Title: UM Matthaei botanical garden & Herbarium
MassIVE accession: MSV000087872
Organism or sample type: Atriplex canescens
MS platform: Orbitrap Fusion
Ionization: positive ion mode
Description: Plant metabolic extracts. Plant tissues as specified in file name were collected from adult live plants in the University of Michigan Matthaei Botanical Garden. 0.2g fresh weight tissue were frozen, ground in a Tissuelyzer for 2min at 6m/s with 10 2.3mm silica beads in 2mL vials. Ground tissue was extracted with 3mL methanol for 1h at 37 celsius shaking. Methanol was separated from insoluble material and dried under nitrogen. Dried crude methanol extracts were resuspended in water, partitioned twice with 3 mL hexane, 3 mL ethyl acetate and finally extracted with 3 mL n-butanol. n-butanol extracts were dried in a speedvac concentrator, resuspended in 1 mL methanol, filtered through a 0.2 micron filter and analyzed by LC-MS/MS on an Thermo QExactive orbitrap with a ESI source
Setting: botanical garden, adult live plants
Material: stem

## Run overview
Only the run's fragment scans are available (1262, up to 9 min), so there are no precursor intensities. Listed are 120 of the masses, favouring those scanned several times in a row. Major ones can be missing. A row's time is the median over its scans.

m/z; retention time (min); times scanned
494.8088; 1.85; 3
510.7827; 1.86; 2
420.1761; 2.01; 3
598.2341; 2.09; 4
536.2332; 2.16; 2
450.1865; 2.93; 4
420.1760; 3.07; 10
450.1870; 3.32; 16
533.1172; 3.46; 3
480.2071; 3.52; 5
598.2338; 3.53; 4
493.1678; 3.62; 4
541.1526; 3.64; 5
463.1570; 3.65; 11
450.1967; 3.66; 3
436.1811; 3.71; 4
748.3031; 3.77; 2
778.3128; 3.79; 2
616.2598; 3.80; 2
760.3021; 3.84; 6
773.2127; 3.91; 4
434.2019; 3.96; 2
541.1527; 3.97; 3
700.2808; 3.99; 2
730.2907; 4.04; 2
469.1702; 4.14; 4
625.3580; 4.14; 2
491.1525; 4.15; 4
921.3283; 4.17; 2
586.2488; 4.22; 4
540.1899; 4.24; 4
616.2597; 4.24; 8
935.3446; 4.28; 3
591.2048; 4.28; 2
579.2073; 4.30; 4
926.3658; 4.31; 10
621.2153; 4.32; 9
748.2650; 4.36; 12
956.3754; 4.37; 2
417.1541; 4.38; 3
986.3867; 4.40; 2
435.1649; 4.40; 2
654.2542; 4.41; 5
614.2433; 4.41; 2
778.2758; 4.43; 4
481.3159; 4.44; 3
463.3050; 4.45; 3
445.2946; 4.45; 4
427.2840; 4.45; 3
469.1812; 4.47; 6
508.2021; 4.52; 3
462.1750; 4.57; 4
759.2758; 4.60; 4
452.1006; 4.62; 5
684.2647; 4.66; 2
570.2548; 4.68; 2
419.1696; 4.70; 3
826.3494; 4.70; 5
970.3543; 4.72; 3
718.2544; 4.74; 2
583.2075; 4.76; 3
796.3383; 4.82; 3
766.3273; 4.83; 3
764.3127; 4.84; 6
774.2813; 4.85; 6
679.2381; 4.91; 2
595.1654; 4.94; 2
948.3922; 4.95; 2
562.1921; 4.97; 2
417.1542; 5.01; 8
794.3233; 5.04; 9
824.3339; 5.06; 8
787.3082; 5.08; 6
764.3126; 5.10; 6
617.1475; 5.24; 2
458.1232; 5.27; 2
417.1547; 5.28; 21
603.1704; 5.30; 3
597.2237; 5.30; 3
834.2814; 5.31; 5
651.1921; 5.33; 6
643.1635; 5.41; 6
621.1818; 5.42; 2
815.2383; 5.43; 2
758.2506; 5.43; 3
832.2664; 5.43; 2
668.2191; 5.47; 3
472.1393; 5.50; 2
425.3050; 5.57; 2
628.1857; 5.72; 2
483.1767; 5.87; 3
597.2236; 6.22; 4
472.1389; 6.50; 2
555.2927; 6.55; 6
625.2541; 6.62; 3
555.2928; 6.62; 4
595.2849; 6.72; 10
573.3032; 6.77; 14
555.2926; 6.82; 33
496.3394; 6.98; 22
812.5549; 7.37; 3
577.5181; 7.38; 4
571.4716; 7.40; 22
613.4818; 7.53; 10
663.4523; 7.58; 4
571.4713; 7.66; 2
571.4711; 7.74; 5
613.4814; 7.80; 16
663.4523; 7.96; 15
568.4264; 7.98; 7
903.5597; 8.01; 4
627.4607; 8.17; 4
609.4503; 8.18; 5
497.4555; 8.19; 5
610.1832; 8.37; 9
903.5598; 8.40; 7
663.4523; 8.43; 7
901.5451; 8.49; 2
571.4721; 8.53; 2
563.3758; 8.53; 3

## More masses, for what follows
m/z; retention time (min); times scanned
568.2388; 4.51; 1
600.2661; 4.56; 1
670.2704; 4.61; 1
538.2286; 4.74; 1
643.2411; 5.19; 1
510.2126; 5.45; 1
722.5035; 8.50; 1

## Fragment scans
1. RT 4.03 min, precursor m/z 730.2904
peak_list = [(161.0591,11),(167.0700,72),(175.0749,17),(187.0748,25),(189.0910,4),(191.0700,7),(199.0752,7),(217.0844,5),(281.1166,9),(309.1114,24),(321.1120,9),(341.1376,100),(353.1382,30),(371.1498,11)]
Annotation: Tentatively COc1cc(C2Oc3c(OC)cc(C=CCOC4OC(CO)C(O)C(O)C4O)cc3C2CO)cc(OC)c1OC1OC(CO)C(O)C(O)C1O or a related isomer (C33H44O17, [M+NH4]+). Class: 2-arylbenzofuran flavonoids.
Structure candidates for C33H44O17 [M+NH4]+, most likely first: COc1cc(C2Oc3c(OC)cc(C=CCOC4OC(CO)C(O)C(O)C4O)cc3C2CO)cc(OC)c1OC1OC(CO)C(O)C(O)C1O, p=0.24; other, p=0.76
Fragment ions: m/z 371.1498 C21H23O6+; m/z 353.1382 C21H21O5+; m/z 341.1376 C20H21O5+; m/z 321.1120 C20H17O4+; m/z 309.1114 C19H17O4+; m/z 281.1166 C18H17O3+; m/z 199.0752 C13H11O2+; m/z 191.0700 C11H11O3+; m/z 189.0910 C12H13O2+; m/z 187.0748 C12H11O2+; m/z 175.0749 C11H11O2+; m/z 167.0700 C9H11O3+; m/z 161.0591 C10H9O2+

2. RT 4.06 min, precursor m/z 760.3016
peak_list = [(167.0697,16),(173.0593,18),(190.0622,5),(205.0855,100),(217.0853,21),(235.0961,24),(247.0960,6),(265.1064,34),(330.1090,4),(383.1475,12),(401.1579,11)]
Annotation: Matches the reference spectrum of Eleutheroside E. Formula C34H46O18, ion [M+NH4]+, structure O1CC2C(c3cc(OC)c(OC4OC(CO)C(O)C(O)C4O)c(OC)c3)OCC2C1c1cc(OC)c(OC2OC(CO)C(O)C(O)C2O)c(OC)c1. Stereochemistry is not determined. (Lignans, neolignans and related compounds > Lignan glycosides).
Fragment ions: m/z 401.1579 C22H25O7+; m/z 383.1475 C22H23O6+; m/z 265.1064 C14H17O5+; m/z 247.0960 C14H15O4+; m/z 235.0961 C13H15O4+; m/z 217.0853 C13H13O3+; m/z 205.0855 C12H13O3+; m/z 173.0593 C11H9O2+; m/z 167.0697 C9H11O3+

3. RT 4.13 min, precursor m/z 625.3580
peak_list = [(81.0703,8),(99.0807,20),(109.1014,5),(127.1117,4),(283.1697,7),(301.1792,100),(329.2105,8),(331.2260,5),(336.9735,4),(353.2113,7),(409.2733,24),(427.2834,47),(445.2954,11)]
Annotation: [M+H-H2O]+ of C33H54O12; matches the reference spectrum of CC(C)(CCC(O)C(C)(O)C1CCC2(O)C3=CC(=O)C4CC(O)C(O)CC4(C)C3CCC12C)OC1OC(CO)C(O)C(O)C1O. A positional isomer or stereoisomer could give the same spectrum.
Fragment ions: m/z 445.2954 C27H41O5+; m/z 427.2834 C27H39O4+; m/z 329.2105 C21H29O3+; m/z 301.1792 C19H25O3+; m/z 283.1697 C19H23O2+; m/z 127.1117 C8H15O+; m/z 99.0807 C6H11O+; m/z 81.0703 C6H9+

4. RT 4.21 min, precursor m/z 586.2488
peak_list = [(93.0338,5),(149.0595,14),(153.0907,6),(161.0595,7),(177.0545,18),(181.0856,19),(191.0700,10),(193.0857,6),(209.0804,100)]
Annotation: Tentatively Citrusin B, COc1cc(C(O)C(CO)Oc2c(OC)cc(C=CCO)cc2OC)ccc1OC1OC(CO)C(O)C(O)C1O or a related isomer (C27H36O13, [M+NH4]+).
Structure candidates for C27H36O13 [M+NH4]+, most likely first: Citrusin B, COc1cc(C(O)C(CO)Oc2c(OC)cc(C=CCO)cc2OC)ccc1OC1OC(CO)C(O)C(O)C1O, p=0.30; Guaiacylglycerol beta-sinapyl ether 7-O-glucoside, COc1cc(C(OC2OC(CO)C(O)C(O)C2O)C(CO)Oc2c(OC)cc(C=CCO)cc2OC)ccc1O, p=0.11; COc1cc(C(O)C(CO)Oc2c(OC)cc(C=CCOC3OC(CO)C(O)C(O)C3O)cc2OC)ccc1O, p=0.03; other, p=0.56
Fragment ions: m/z 209.0804 C11H13O4+; m/z 193.0857 C11H13O3+; m/z 191.0700 C11H11O3+; m/z 181.0856 C10H13O3+; m/z 177.0545 C10H9O3+; m/z 161.0595 C10H9O2+; m/z 153.0907 C9H13O2+; m/z 149.0595 C9H9O2+; m/z 93.0338 C6H5O+

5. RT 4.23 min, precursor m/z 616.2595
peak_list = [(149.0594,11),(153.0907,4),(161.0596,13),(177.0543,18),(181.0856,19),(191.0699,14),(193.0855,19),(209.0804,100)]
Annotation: Tentatively COc1cc(C=CCO)cc(OC)c1OC(CO)C(O)c1cc(OC)c(OC2OC(CO)C(O)C(O)C2O)c(OC)c1 or a related isomer (C28H38O14, [M+NH4]+). Class: Lignan glycosides.
Structure candidates for C28H38O14 [M+NH4]+, most likely first: COc1cc(C=CCO)cc(OC)c1OC(CO)C(O)c1cc(OC)c(OC2OC(CO)C(O)C(O)C2O)c(OC)c1, p=0.11; COc1cc(C(O)C(COC2OC(CO)C(O)C(O)C2O)Oc2c(OC)cc(C=CCO)cc2OC)cc(OC)c1O, p=0.09; COc1cc(C(O)C(CO)Oc2c(OC)cc(C=CCOC3OC(CO)C(O)C(O)C3O)cc2OC)cc(OC)c1O, p=0.04; COc1cc(C(O)C(COC2C(O)OC(CO)C(O)C2O)Oc2c(OC)cc(C=CCO)cc2OC)cc(OC)c1O, p=0.03; other, p=0.73
Fragment ions: m/z 209.0804 C11H13O4+; m/z 193.0855 C11H13O3+; m/z 191.0699 C11H11O3+; m/z 181.0856 C10H13O3+; m/z 177.0543 C10H9O3+; m/z 161.0596 C10H9O2+; m/z 153.0907 C9H13O2+; m/z 149.0594 C9H9O2+

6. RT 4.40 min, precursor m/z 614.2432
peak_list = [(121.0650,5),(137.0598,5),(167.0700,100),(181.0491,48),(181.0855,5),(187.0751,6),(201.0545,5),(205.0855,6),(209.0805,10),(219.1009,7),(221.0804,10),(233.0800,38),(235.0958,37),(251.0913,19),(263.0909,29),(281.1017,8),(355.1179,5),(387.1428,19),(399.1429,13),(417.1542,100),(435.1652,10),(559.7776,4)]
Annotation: Tentatively COc1cc(C(=O)C2COC(c3cc(OC)c(OC4OC(CO)C(O)C(O)C4O)c(OC)c3)C2CO)cc(OC)c1O or a related isomer (C28H36O14, [M+NH4]+). Class: Lignan glycosides.
Fragment ions: m/z 435.1652 C22H27O9+; m/z 417.1542 C22H25O8+; m/z 387.1428 C21H23O7+; m/z 281.1017 C14H17O6+; m/z 263.0909 C14H15O5+; m/z 251.0913 C13H15O5+; m/z 235.0958 C13H15O4+; m/z 233.0800 C13H13O4+; m/z 221.0804 C12H13O4+; m/z 219.1009 C13H15O3+; m/z 209.0805 C11H13O4+; m/z 205.0855 C12H13O3+; m/z 201.0545 C12H9O3+; m/z 187.0751 C12H11O2+; m/z 181.0855 C10H13O3+; m/z 181.0491 C9H9O4+; m/z 167.0700 C9H11O3+; m/z 137.0598 C8H9O2+; m/z 121.0650 C8H9O+

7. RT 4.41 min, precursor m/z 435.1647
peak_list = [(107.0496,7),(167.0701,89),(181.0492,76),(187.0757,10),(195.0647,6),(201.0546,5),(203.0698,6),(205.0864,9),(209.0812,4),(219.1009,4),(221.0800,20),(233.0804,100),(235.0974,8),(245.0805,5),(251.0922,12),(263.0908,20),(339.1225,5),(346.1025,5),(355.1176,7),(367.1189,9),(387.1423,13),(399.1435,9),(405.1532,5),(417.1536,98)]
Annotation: Tentatively Ciwujiatone, COc1cc(C(=O)C2COC(c3cc(OC)c(O)c(OC)c3)C2CO)cc(OC)c1O or a related isomer (C22H26O9, [M+H]+).
Structure candidates for C22H26O9 [M+H]+, most likely first: Ciwujiatone, COc1cc(C(=O)C2COC(c3cc(OC)c(O)c(OC)c3)C2CO)cc(OC)c1O, p=0.44; COc1cc(C2OCC3C2COC3(O)c2cc(OC)c(O)c(OC)c2)cc(OC)c1O (in silico), p=0.03; other, p=0.53
Fragment ions: m/z 417.1536 C22H25O8+ (H2O lost); m/z 405.1532 C21H25O8+ (CH2O lost); m/z 399.1435 C22H23O7+ (2 H2O lost); m/z 387.1423 C21H23O7+ (CH4O2 lost); m/z 355.1176 C20H19O6+; m/z 339.1225 C20H19O5+; m/z 263.0908 C14H15O5+; m/z 245.0805 C14H13O4+; m/z 233.0804 C13H13O4+; m/z 221.0800 C12H13O4+; m/z 219.1009 C13H15O3+; m/z 209.0812 C11H13O4+; m/z 205.0864 C12H13O3+; m/z 203.0698 C12H11O3+; m/z 201.0546 C12H9O3+; m/z 195.0647 C10H11O4+; m/z 187.0757 C12H11O2+; m/z 181.0492 C9H9O4+; m/z 167.0701 C9H11O3+; m/z 107.0496 C7H7O+

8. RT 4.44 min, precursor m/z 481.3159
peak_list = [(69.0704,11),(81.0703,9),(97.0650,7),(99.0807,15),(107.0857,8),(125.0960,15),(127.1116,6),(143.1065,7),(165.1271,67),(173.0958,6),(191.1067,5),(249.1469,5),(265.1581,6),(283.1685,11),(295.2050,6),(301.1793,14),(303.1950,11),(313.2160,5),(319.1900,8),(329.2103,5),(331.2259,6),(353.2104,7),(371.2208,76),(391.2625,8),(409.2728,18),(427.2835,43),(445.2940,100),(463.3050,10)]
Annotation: Level 2: Ecdysterone | C27H44O7 | [M+H]+ | C1C(O)C(O)CC2(C)C1C(=O)C=C1C2CCC2(C)C(C(C)(O)C(O)CCC(C)(C)O)CCC12O Could also be CC(C)(O)CCC(O)C(C)(O)C1CCC2(O)C3=C(CCC12C)C1(C)CC(O)C(O)CC1C(=O)C3. Belongs to Lipids and lipid-like molecules / Steroids and steroid derivatives.
Fragment ions: m/z 463.3050 C27H43O6+ (H2O lost); m/z 445.2940 C27H41O5+ (2 H2O lost); m/z 427.2835 C27H39O4+ (3 H2O lost); m/z 409.2728 C27H37O3+; m/z 391.2625 C27H35O2+; m/z 331.2259 C21H31O3+; m/z 319.1900 C19H27O4+; m/z 303.1950 C19H27O3+; m/z 173.0958 C12H13O+; m/z 165.1271 C11H17O+; m/z 143.1065 C8H15O2+; m/z 127.1116 C8H15O+; m/z 125.0960 C8H13O+; m/z 107.0857 C8H11+; m/z 99.0807 C6H11O+; m/z 97.0650 C6H9O+; m/z 81.0703 C6H9+; m/z 69.0704 C5H9+

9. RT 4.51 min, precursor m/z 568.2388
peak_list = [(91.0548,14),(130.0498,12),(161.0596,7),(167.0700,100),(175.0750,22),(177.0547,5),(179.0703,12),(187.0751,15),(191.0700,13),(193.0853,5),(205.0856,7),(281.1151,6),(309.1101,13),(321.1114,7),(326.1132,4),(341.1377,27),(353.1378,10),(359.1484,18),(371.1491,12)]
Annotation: Tentatively Scorzonoside, COc1cc(C2Oc3c(OC)cc(C=CCO)cc3C2CO)cc(OC)c1OC1OC(CO)C(O)C(O)C1O or a related isomer (C27H34O12, [M+NH4]+). Class: 2-arylbenzofuran flavonoids.
Structure candidates for C27H34O12 [M+NH4]+, most likely first: Scorzonoside, COc1cc(C2Oc3c(OC)cc(C=CCO)cc3C2CO)cc(OC)c1OC1OC(CO)C(O)C(O)C1O, p=0.13; COc1cc(C2Oc3c(OC)cc(C=CCO)cc3C2COC2OC(CO)C(O)C(O)C2O)cc(OC)c1O, p=0.04; other, p=0.83
Fragment ions: m/z 371.1491 C21H23O6+; m/z 359.1484 C20H23O6+; m/z 341.1377 C20H21O5+; m/z 205.0856 C12H13O3+; m/z 193.0853 C11H13O3+; m/z 191.0700 C11H11O3+; m/z 187.0751 C12H11O2+; m/z 179.0703 C10H11O3+; m/z 177.0547 C10H9O3+; m/z 175.0750 C11H11O2+; m/z 167.0700 C9H11O3+; m/z 161.0596 C10H9O2+; m/z 91.0548 C7H7+

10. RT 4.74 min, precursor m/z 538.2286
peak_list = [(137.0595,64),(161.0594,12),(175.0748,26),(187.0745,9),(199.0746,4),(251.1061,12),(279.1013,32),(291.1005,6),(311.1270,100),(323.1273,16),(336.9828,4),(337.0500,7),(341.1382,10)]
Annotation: C26H32O11, [M+NH4]+: Dehydrodiconiferyl alcohol 4-O-beta-D-glucopyranoside or an isomer (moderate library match). O1c2c(OC)cc(C=CCO)cc2C(CO)C1c1ccc(OC2OC(CO)C(O)C(O)C2O)c(OC)c1. Class: 2-arylbenzofuran flavonoids.
Fragment ions: m/z 341.1382 C20H21O5+; m/z 311.1270 C19H19O4+; m/z 291.1005 C19H15O3+; m/z 279.1013 C18H15O3+; m/z 251.1061 C17H15O2+; m/z 199.0746 C13H11O2+; m/z 187.0745 C12H11O2+; m/z 175.0748 C11H11O2+; m/z 161.0594 C10H9O2+; m/z 137.0595 C8H9O2+

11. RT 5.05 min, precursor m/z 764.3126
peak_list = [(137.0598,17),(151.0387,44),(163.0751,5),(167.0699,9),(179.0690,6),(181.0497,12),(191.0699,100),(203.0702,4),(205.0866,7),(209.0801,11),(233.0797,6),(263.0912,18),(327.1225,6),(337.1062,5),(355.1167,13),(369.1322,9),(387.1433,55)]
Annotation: Tentatively COc1cc(C2OC(c3cc(OC)c(OC(CO)C(O)c4ccc(OC5OC(CO)C(O)C(O)C5O)c(OC)c4)c(OC)c3)C3COCC23)ccc1O or a related isomer (C37H46O16, [M+NH4]+). Class: Lignan glycosides.
Fragment ions: m/z 387.1433 C21H23O7+; m/z 369.1322 C21H21O6+; m/z 355.1167 C20H19O6+; m/z 337.1062 C20H17O5+; m/z 327.1225 C19H19O5+; m/z 263.0912 C14H15O5+; m/z 233.0797 C13H13O4+; m/z 209.0801 C11H13O4+; m/z 205.0866 C12H13O3+; m/z 203.0702 C12H11O3+; m/z 191.0699 C11H11O3+; m/z 181.0497 C9H9O4+; m/z 167.0699 C9H11O3+; m/z 163.0751 C10H11O2+; m/z 151.0387 C8H7O3+; m/z 137.0598 C8H9O2+

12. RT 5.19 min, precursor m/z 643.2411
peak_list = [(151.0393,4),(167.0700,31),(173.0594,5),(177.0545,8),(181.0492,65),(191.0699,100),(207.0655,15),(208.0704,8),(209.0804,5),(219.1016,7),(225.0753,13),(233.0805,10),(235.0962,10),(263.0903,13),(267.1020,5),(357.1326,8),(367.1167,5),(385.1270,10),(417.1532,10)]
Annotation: HDPP-syringaresinol, C33H38O13, [M+H]+, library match (level 2). SMILES COc1cc(C(=O)C(CO)Oc2c(OC)cc(C3OCC4C(c5cc(OC)c(O)c(OC)c5)OCC34)cc2OC)cc(OC)c1O Stereochemistry is not determined.
Fragment ions: m/z 417.1532 C22H25O8+; m/z 385.1270 C21H21O7+; m/z 367.1167 C21H19O6+; m/z 357.1326 C20H21O6+; m/z 267.1020 C17H15O3+; m/z 263.0903 C14H15O5+; m/z 235.0962 C13H15O4+; m/z 233.0805 C13H13O4+; m/z 225.0753 C11H13O5+ from *C(CO)C(=O)c1cc(OC)c(O)c(OC)c1; m/z 219.1016 C13H15O3+; m/z 209.0804 C11H13O4+; m/z 207.0655 C11H11O4+; m/z 191.0699 C11H11O3+; m/z 181.0492 C9H9O4+ from *C(=O)c1cc(OC)c(O)c(OC)c1; m/z 173.0594 C11H9O2+; m/z 167.0700 C9H11O3+

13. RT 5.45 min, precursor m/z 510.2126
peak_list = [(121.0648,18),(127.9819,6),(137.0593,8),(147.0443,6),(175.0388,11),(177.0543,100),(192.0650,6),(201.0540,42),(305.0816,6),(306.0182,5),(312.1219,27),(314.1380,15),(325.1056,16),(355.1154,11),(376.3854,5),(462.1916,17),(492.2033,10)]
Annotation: Tentatively Erythro-canabisine H, COc1cc(C(O)C(CO)Oc2ccc(C=CC(=O)NCCc3ccc(O)cc3)cc2OC)ccc1O or a related isomer (C28H31NO8, [M+H]+). Class: Lignan glycosides.
Structure candidates for C28H31NO8 [M+H]+, most likely first: Erythro-canabisine H, COc1cc(C(O)C(CO)Oc2ccc(C=CC(=O)NCCc3ccc(O)cc3)cc2OC)ccc1O, p=0.44; other, p=0.56
Fragment ions: m/z 462.1916 C27H28NO6+ (CH4O2 lost); m/z 325.1056 C19H17O5+; m/z 314.1380 C18H20NO4+; m/z 312.1219 C18H18NO4+; m/z 305.0816 C19H13O4+; m/z 201.0540 C12H9O3+; m/z 192.0650 C10H10NO3+; m/z 177.0543 C10H9O3+; m/z 175.0388 C10H7O3+; m/z 147.0443 C9H7O2+; m/z 137.0593 C8H9O2+; m/z 121.0648 C8H9O+

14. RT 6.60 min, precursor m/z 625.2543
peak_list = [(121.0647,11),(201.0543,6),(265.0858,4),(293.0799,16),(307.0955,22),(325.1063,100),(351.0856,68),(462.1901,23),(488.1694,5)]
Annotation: Formula C36H36N2O8, ion [M+H]+. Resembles Grossamide or its isomer (COc1cc(C2Oc3c(OC)cc(C=CC(=O)NCCc4ccc(O)cc4)cc3C2C(=O)NCCc2ccc(O)cc2)ccc1O) but not peak for peak; possibly an isomer. (2-arylbenzofuran flavonoids).
Fragment ions: m/z 462.1901 C27H28NO6+; m/z 351.0856 C20H15O6+; m/z 325.1063 C19H17O5+; m/z 307.0955 C19H15O4+; m/z 265.0858 C17H13O3+; m/z 121.0647 C8H9O+

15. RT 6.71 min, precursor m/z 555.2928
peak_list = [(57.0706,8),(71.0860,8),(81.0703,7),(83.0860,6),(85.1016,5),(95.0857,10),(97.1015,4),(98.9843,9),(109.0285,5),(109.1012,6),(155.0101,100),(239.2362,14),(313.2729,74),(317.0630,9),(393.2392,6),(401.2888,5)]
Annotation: Tentatively the lipid LPI 16:0 (C25H49O12P, [M+H-H2O]+).
Fragment ions: m/z 401.2888 C22H41O6+; m/z 393.2392 C19H38O6P+; m/z 317.0630 C9H18O10P+; m/z 313.2729 C19H37O3+; m/z 239.2362 C16H31O+; m/z 155.0101 C3H8O5P+; m/z 109.1012 C8H13+; m/z 109.0285 C6H5O2+; m/z 98.9843 H4O4P+; m/z 97.1015 C7H13+; m/z 95.0857 C7H11+; m/z 85.1016 C6H13+; m/z 83.0860 C6H11+; m/z 81.0703 C6H9+; m/z 71.0860 C5H11+; m/z 57.0706 C4H9+

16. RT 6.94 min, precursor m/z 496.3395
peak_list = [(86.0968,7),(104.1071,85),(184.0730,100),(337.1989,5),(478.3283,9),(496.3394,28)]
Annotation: lysophosphatidylcholine; LPC 16:0; C24H50NO7P; [M+H]+.
Fragment ions: m/z 496.3394 precursor; m/z 478.3283 C24H49NO6P+ (H2O lost); m/z 184.0730 C5H15NO4P+; m/z 104.1071 C5H14NO+; m/z 86.0968 C5H12N+

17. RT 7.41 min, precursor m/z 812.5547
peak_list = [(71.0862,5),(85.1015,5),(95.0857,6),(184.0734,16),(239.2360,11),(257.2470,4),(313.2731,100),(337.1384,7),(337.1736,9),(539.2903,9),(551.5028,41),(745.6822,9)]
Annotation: SQDG 16:0_16:0, C41H78O12S, [M+NH4]+; sulfoquinovosyldiacylglycerol by its class-specific fragments. The spectrum gives chain length, not branching or attachment site.
Fragment ions: m/z 551.5028 C35H67O4+; m/z 313.2731 C19H37O3+; m/z 257.2470 C16H33O2+; m/z 239.2360 C16H31O+; m/z 95.0857 C7H11+; m/z 85.1015 C6H13+; m/z 71.0862 C5H11+

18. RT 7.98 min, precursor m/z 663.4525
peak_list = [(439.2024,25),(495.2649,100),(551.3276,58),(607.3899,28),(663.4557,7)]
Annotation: [M+H]+, C42H63O4P, CC(C)(C)c1ccc(OP(=O)(Oc2ccc(C(C)(C)C)cc2C(C)(C)C)Oc2ccc(C(C)(C)C)cc2C(C)(C)C)c(C(C)(C)C)c1, Tris(2,4-di-tert-butylphenyl)phosphate [level 2]. Belongs to Organic acids and derivatives > Organic phosphoric acids and derivatives.
Fragment ions: m/z 663.4557 precursor; m/z 607.3899 C38H56O4P+ (C4H8 lost); m/z 551.3276 C34H48O4P+; m/z 495.2649 C30H40O4P+; m/z 439.2024 C26H32O4P+

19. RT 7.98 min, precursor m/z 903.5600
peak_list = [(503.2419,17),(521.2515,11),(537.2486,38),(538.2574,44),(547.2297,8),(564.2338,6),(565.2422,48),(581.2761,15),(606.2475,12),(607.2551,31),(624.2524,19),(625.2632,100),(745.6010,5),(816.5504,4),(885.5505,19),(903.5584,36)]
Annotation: Tentatively C=Cc1c(C)c2cc3nc(c4c5nc(cc6[nH]c(cc1[nH]2)c(C)c6CC)C(C)=C5C(=O)OC4(O)C(=O)OC)C(CCC(=O)OCC=C(C)CCCC(C)CCCC(C)CCCC(C)C)C3C or a related isomer (C55H74N4O7, [M+H]+). Class: Tetrapyrroles and derivatives.
Fragment ions: m/z 903.5584 precursor; m/z 885.5505 C55H73N4O6+ (H2O lost); m/z 625.2632 C35H37N4O7+; m/z 607.2551 C35H35N4O6+; m/z 606.2475 C37H36NO7+; m/z 581.2761 C34H37N4O5+; m/z 565.2422 C33H33N4O5+; m/z 538.2574 C34H36NO5+; m/z 537.2486 C32H33N4O4+

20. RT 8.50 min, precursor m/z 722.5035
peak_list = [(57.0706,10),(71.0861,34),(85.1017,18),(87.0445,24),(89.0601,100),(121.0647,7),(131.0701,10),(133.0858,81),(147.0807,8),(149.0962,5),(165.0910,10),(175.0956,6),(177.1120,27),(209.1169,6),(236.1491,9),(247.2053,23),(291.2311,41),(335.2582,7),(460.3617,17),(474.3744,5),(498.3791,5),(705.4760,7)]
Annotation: Tentatively CCCCCCCCCc1ccc(OCCOCCOCCOCCOCCOCCOCCOCCOCCOCCOCCO)cc1 or a related isomer (C37H68O12, [M+NH4]+).
Structure candidates for C37H68O12 [M+NH4]+, most likely first: CCCCCCCCCc1ccc(OCCOCCOCCOCCOCCOCCOCCOCCOCCOCCOCCO)cc1, p=0.37; CCCCCCC(C)(C)c1ccc(OCCOCCOCCOCCOCCOCCOCCOCCOCCOCCOCCO)cc1, p=0.11; CCC(C)CCC(CC)c1ccc(OCCOCCOCCOCCOCCOCCOCCOCCOCCOCCOCCO)cc1, p=0.06; other, p=0.46
Fragment ions: m/z 705.4760 C37H69O12+ (NH3 lost); m/z 498.3791 C28H52NO6+; m/z 460.3617 C25H50NO6+; m/z 335.2582 C21H35O3+; m/z 291.2311 C19H31O2+; m/z 247.2053 C17H27O+; m/z 236.1491 C10H22NO5+; m/z 209.1169 C12H17O3+; m/z 177.1120 C8H17O4+; m/z 175.0956 C8H15O4+; m/z 165.0910 C10H13O2+; m/z 149.0962 C10H13O+; m/z 147.0807 C10H11O+; m/z 133.0858 C6H13O3+; m/z 131.0701 C6H11O3+; m/z 121.0647 C8H9O+; m/z 89.0601 C4H9O2+; m/z 87.0445 C4H7O2+; m/z 85.1017 C6H13+; m/z 71.0861 C5H11+; m/z 57.0706 C4H9+

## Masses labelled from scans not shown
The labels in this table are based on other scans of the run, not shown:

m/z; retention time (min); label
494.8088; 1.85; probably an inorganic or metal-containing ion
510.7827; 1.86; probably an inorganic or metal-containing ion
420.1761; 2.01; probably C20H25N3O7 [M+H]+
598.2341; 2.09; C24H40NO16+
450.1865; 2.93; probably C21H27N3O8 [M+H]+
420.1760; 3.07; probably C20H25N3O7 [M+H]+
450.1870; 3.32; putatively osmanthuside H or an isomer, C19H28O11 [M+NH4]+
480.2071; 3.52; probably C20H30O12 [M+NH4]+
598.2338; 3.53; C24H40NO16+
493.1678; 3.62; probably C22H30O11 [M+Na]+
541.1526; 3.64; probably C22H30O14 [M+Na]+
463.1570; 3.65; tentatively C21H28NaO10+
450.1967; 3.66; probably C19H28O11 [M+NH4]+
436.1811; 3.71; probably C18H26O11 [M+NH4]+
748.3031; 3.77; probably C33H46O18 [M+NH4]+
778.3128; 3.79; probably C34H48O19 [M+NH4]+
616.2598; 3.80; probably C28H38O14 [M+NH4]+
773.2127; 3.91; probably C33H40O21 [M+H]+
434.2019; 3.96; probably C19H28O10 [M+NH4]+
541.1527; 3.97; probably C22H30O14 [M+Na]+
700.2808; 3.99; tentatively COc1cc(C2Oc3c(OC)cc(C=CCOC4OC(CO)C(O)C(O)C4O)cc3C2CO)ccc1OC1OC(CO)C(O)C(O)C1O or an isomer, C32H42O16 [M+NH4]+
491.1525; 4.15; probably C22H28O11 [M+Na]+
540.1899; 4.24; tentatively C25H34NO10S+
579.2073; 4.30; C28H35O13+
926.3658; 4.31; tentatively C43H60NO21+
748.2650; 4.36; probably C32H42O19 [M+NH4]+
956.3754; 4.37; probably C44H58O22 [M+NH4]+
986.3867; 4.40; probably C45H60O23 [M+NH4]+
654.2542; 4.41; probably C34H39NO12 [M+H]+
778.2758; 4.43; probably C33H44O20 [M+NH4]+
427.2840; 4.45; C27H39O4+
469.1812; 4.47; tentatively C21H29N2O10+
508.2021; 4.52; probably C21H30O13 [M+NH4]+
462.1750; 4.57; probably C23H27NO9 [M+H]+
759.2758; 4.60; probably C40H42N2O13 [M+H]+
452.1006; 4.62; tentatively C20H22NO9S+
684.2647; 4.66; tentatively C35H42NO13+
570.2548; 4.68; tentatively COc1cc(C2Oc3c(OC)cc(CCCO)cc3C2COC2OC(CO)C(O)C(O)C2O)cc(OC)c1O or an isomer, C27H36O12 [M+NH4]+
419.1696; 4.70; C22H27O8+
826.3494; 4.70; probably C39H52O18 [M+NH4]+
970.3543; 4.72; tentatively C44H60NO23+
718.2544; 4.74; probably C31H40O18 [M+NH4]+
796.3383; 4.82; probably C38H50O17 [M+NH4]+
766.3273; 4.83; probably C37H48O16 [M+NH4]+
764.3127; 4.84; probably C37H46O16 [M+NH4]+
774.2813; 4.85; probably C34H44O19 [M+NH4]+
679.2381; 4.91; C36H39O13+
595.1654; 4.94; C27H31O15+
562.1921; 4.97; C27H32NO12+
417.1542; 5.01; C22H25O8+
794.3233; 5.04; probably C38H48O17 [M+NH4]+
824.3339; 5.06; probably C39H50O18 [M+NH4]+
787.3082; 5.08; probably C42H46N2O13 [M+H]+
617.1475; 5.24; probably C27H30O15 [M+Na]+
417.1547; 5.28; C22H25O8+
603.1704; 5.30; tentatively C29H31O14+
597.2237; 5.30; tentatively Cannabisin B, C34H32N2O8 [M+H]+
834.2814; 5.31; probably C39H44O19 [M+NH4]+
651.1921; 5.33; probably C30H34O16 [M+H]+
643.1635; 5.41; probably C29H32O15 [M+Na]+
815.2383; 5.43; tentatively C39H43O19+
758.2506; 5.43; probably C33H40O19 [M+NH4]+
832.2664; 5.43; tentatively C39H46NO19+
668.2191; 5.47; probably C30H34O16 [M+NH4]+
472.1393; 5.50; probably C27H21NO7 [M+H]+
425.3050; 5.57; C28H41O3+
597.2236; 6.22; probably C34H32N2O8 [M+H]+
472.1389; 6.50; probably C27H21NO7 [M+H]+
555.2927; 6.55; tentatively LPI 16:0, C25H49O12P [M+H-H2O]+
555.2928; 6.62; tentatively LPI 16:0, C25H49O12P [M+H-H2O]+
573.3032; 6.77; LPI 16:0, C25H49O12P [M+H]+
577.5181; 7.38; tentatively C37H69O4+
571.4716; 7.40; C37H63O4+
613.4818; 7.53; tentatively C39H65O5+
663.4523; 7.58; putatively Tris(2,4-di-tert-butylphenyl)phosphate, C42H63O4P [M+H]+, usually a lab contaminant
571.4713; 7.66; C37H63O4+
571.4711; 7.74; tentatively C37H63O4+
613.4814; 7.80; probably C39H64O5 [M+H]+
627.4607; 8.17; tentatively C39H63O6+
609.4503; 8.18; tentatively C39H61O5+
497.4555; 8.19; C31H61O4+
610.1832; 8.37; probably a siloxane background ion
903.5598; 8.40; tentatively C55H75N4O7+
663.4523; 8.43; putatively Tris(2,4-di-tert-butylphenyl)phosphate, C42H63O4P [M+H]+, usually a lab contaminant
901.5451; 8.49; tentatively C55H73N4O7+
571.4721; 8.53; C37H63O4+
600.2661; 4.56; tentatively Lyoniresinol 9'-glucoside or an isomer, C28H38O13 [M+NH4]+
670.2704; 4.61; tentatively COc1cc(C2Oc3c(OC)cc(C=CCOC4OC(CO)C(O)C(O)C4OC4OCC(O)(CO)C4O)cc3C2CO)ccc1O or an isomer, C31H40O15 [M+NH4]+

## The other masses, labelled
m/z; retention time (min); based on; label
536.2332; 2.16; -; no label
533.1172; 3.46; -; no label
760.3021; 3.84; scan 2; putatively Eleutheroside E or an isomer, C34H46O18 [M+NH4]+
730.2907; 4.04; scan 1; tentatively COc1cc(C2Oc3c(OC)cc(C=CCOC4OC(CO)C(O)C(O)C4O)cc3C2CO)cc(OC)c1OC1OC(CO)C(O)C(O)C1O or an isomer, C33H44O17 [M+NH4]+
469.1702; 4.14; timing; probably [M+H]+ of the molecule that gives 491.1525 (C22H28O11)
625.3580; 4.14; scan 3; putatively CC(C)(CCC(O)C(C)(O)C1CCC2(O)C3=CC(=O)C4CC(O)C(O)CC4(C)C3CCC12C)OC1OC(CO)C(O)C(O)C1O or an isomer, C33H54O12 [M+H-H2O]+
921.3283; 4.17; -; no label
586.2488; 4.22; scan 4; tentatively Citrusin B or an isomer, C27H36O13 [M+NH4]+
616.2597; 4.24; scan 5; tentatively COc1cc(C=CCO)cc(OC)c1OC(CO)C(O)c1cc(OC)c(OC2OC(CO)C(O)C(O)C2O)c(OC)c1 or an isomer, C28H38O14 [M+NH4]+
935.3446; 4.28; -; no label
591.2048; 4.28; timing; probably [M+Na]+ of the molecule that gives 586.2488 (tentatively Citrusin B or an isomer)
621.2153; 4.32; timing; probably [M+Na]+ of the molecule that gives 616.2597 (C28H38O14)
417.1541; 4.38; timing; probably [M+H-H2O]+ of the molecule that gives 435.1649 (tentatively Ciwujiatone or an isomer)
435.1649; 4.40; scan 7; tentatively Ciwujiatone or an isomer, C22H26O9 [M+H]+
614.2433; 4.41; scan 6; tentatively COc1cc(C(=O)C2COC(c3cc(OC)c(OC4OC(CO)C(O)C(O)C4O)c(OC)c3)C2CO)cc(OC)c1O or an isomer, C28H36O14 [M+NH4]+
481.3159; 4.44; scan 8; putatively Ecdysterone or an isomer, C27H44O7 [M+H]+
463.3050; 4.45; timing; probably [M+H-H2O]+ of the molecule that gives 481.3159 (putatively Ecdysterone or an isomer)
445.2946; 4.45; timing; probably [M+H-2H2O]+ of the molecule that gives 481.3159 (putatively Ecdysterone or an isomer)
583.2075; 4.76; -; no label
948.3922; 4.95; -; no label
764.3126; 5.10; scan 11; tentatively COc1cc(C2OC(c3cc(OC)c(OC(CO)C(O)c4ccc(OC5OC(CO)C(O)C(O)C5O)c(OC)c4)c(OC)c3)C3COCC23)ccc1O or an isomer, C37H46O16 [M+NH4]+
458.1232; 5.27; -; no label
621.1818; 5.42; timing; probably [M+H]+ of the molecule that gives 643.1635 (C29H32O15)
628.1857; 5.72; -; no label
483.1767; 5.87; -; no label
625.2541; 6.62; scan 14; tentatively Grossamide or its isomer, C36H36N2O8 [M+H]+
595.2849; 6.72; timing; probably [M+Na]+ of the molecule that gives 573.3032 (LPI 16:0)
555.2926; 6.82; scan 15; tentatively LPI 16:0, C25H49O12P [M+H-H2O]+
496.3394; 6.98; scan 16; LPC 16:0, C24H50NO7P [M+H]+
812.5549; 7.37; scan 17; SQDG 16:0_16:0, C41H78O12S [M+NH4]+
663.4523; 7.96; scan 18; putatively Tris(2,4-di-tert-butylphenyl)phosphate, C42H63O4P [M+H]+, usually a lab contaminant
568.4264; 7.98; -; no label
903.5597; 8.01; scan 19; tentatively C=Cc1c(C)c2cc3nc(c4c5nc(cc6[nH]c(cc1[nH]2)c(C)c6CC)C(C)=C5C(=O)OC4(O)C(=O)OC)C(CCC(=O)OCC=C(C)CCCC(C)CCCC(C)CCCC(C)C)C3C or an isomer, C55H74N4O7 [M+H]+
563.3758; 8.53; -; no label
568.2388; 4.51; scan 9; tentatively Scorzonoside or an isomer, C27H34O12 [M+NH4]+
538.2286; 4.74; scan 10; tentatively Dehydrodiconiferyl alcohol 4-O-beta-D-glucopyranoside or an isomer, C26H32O11 [M+NH4]+
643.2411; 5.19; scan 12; putatively HDPP-syringaresinol, C33H38O13 [M+H]+
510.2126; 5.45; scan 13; tentatively Erythro-canabisine H or an isomer, C28H31NO8 [M+H]+
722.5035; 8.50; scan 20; tentatively CCCCCCCCCc1ccc(OCCOCCOCCOCCOCCOCCOCCOCCOCCOCCOCCO)cc1 or an isomer, C37H68O12 [M+NH4]+, usually a lab contaminant

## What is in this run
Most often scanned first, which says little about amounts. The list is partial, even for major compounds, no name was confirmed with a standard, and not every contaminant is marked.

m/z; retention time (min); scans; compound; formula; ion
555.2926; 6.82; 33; tentatively LPI 16:0; C25H49O12P; [M+H-H2O]+
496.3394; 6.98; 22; LPC 16:0; C24H50NO7P; [M+H]+
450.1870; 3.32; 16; putatively osmanthuside H or an isomer; C19H28O11; [M+NH4]+
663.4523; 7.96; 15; putatively Tris(2,4-di-tert-butylphenyl)phosphate, usually a lab contaminant; C42H63O4P; [M+H]+
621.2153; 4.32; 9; tentatively COc1cc(C=CCO)cc(OC)c1OC(CO)C(O)c1cc(OC)c(OC2OC(CO)C(O)C(O)C2O)c(OC)c1 or an isomer; C28H38O14; probably [M+Na]+
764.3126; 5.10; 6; tentatively COc1cc(C2OC(c3cc(OC)c(OC(CO)C(O)c4ccc(OC5OC(CO)C(O)C(O)C5O)c(OC)c4)c(OC)c3)C3COCC23)ccc1O or an isomer; C37H46O16; [M+NH4]+
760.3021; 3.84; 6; putatively Eleutheroside E or an isomer; C34H46O18; [M+NH4]+
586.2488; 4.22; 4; tentatively Citrusin B or an isomer; C27H36O13; [M+NH4]+
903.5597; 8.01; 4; tentatively C=Cc1c(C)c2cc3nc(c4c5nc(cc6[nH]c(cc1[nH]2)c(C)c6CC)C(C)=C5C(=O)OC4(O)C(=O)OC)C(CCC(=O)OCC=C(C)CCCC(C)CCCC(C)CCCC(C)C)C3C or an isomer; C55H74N4O7; [M+H]+
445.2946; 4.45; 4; putatively Ecdysterone or an isomer; C27H44O7; probably [M+H-2H2O]+
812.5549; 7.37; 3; SQDG 16:0_16:0; C41H78O12S; [M+NH4]+
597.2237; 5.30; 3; tentatively Cannabisin B; C34H32N2O8; [M+H]+
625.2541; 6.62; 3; tentatively Grossamide or its isomer; C36H36N2O8; [M+H]+
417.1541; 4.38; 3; tentatively Ciwujiatone or an isomer; C22H26O9; probably [M+H-H2O]+
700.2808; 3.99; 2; tentatively COc1cc(C2Oc3c(OC)cc(C=CCOC4OC(CO)C(O)C(O)C4O)cc3C2CO)ccc1OC1OC(CO)C(O)C(O)C1O or an isomer; C32H42O16; [M+NH4]+
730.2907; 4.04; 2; tentatively COc1cc(C2Oc3c(OC)cc(C=CCOC4OC(CO)C(O)C(O)C4O)cc3C2CO)cc(OC)c1OC1OC(CO)C(O)C(O)C1O or an isomer; C33H44O17; [M+NH4]+
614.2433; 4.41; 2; tentatively COc1cc(C(=O)C2COC(c3cc(OC)c(OC4OC(CO)C(O)C(O)C4O)c(OC)c3)C2CO)cc(OC)c1O or an isomer; C28H36O14; [M+NH4]+
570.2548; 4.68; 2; tentatively COc1cc(C2Oc3c(OC)cc(CCCO)cc3C2COC2OC(CO)C(O)C(O)C2O)cc(OC)c1O or an isomer; C27H36O12; [M+NH4]+
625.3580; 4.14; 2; putatively CC(C)(CCC(O)C(C)(O)C1CCC2(O)C3=CC(=O)C4CC(O)C(O)CC4(C)C3CCC12C)OC1OC(CO)C(O)C(O)C1O or an isomer; C33H54O12; [M+H-H2O]+
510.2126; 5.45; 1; tentatively Erythro-canabisine H or an isomer; C28H31NO8; [M+H]+
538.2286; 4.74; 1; tentatively Dehydrodiconiferyl alcohol 4-O-beta-D-glucopyranoside or an isomer; C26H32O11; [M+NH4]+
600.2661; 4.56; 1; tentatively Lyoniresinol 9'-glucoside or an isomer; C28H38O13; [M+NH4]+
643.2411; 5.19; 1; putatively HDPP-syringaresinol; C33H38O13; [M+H]+
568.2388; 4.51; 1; tentatively Scorzonoside or an isomer; C27H34O12; [M+NH4]+
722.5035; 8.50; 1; tentatively CCCCCCCCCc1ccc(OCCOCCOCCOCCOCCOCCOCCOCCOCCOCCOCCO)cc1 or an isomer, usually a lab contaminant; C37H68O12; [M+NH4]+
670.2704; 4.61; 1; tentatively COc1cc(C2Oc3c(OC)cc(C=CCOC4OC(CO)C(O)C(O)C4OC4OCC(O)(CO)C4O)cc3C2CO)ccc1O or an isomer; C31H40O15; [M+NH4]+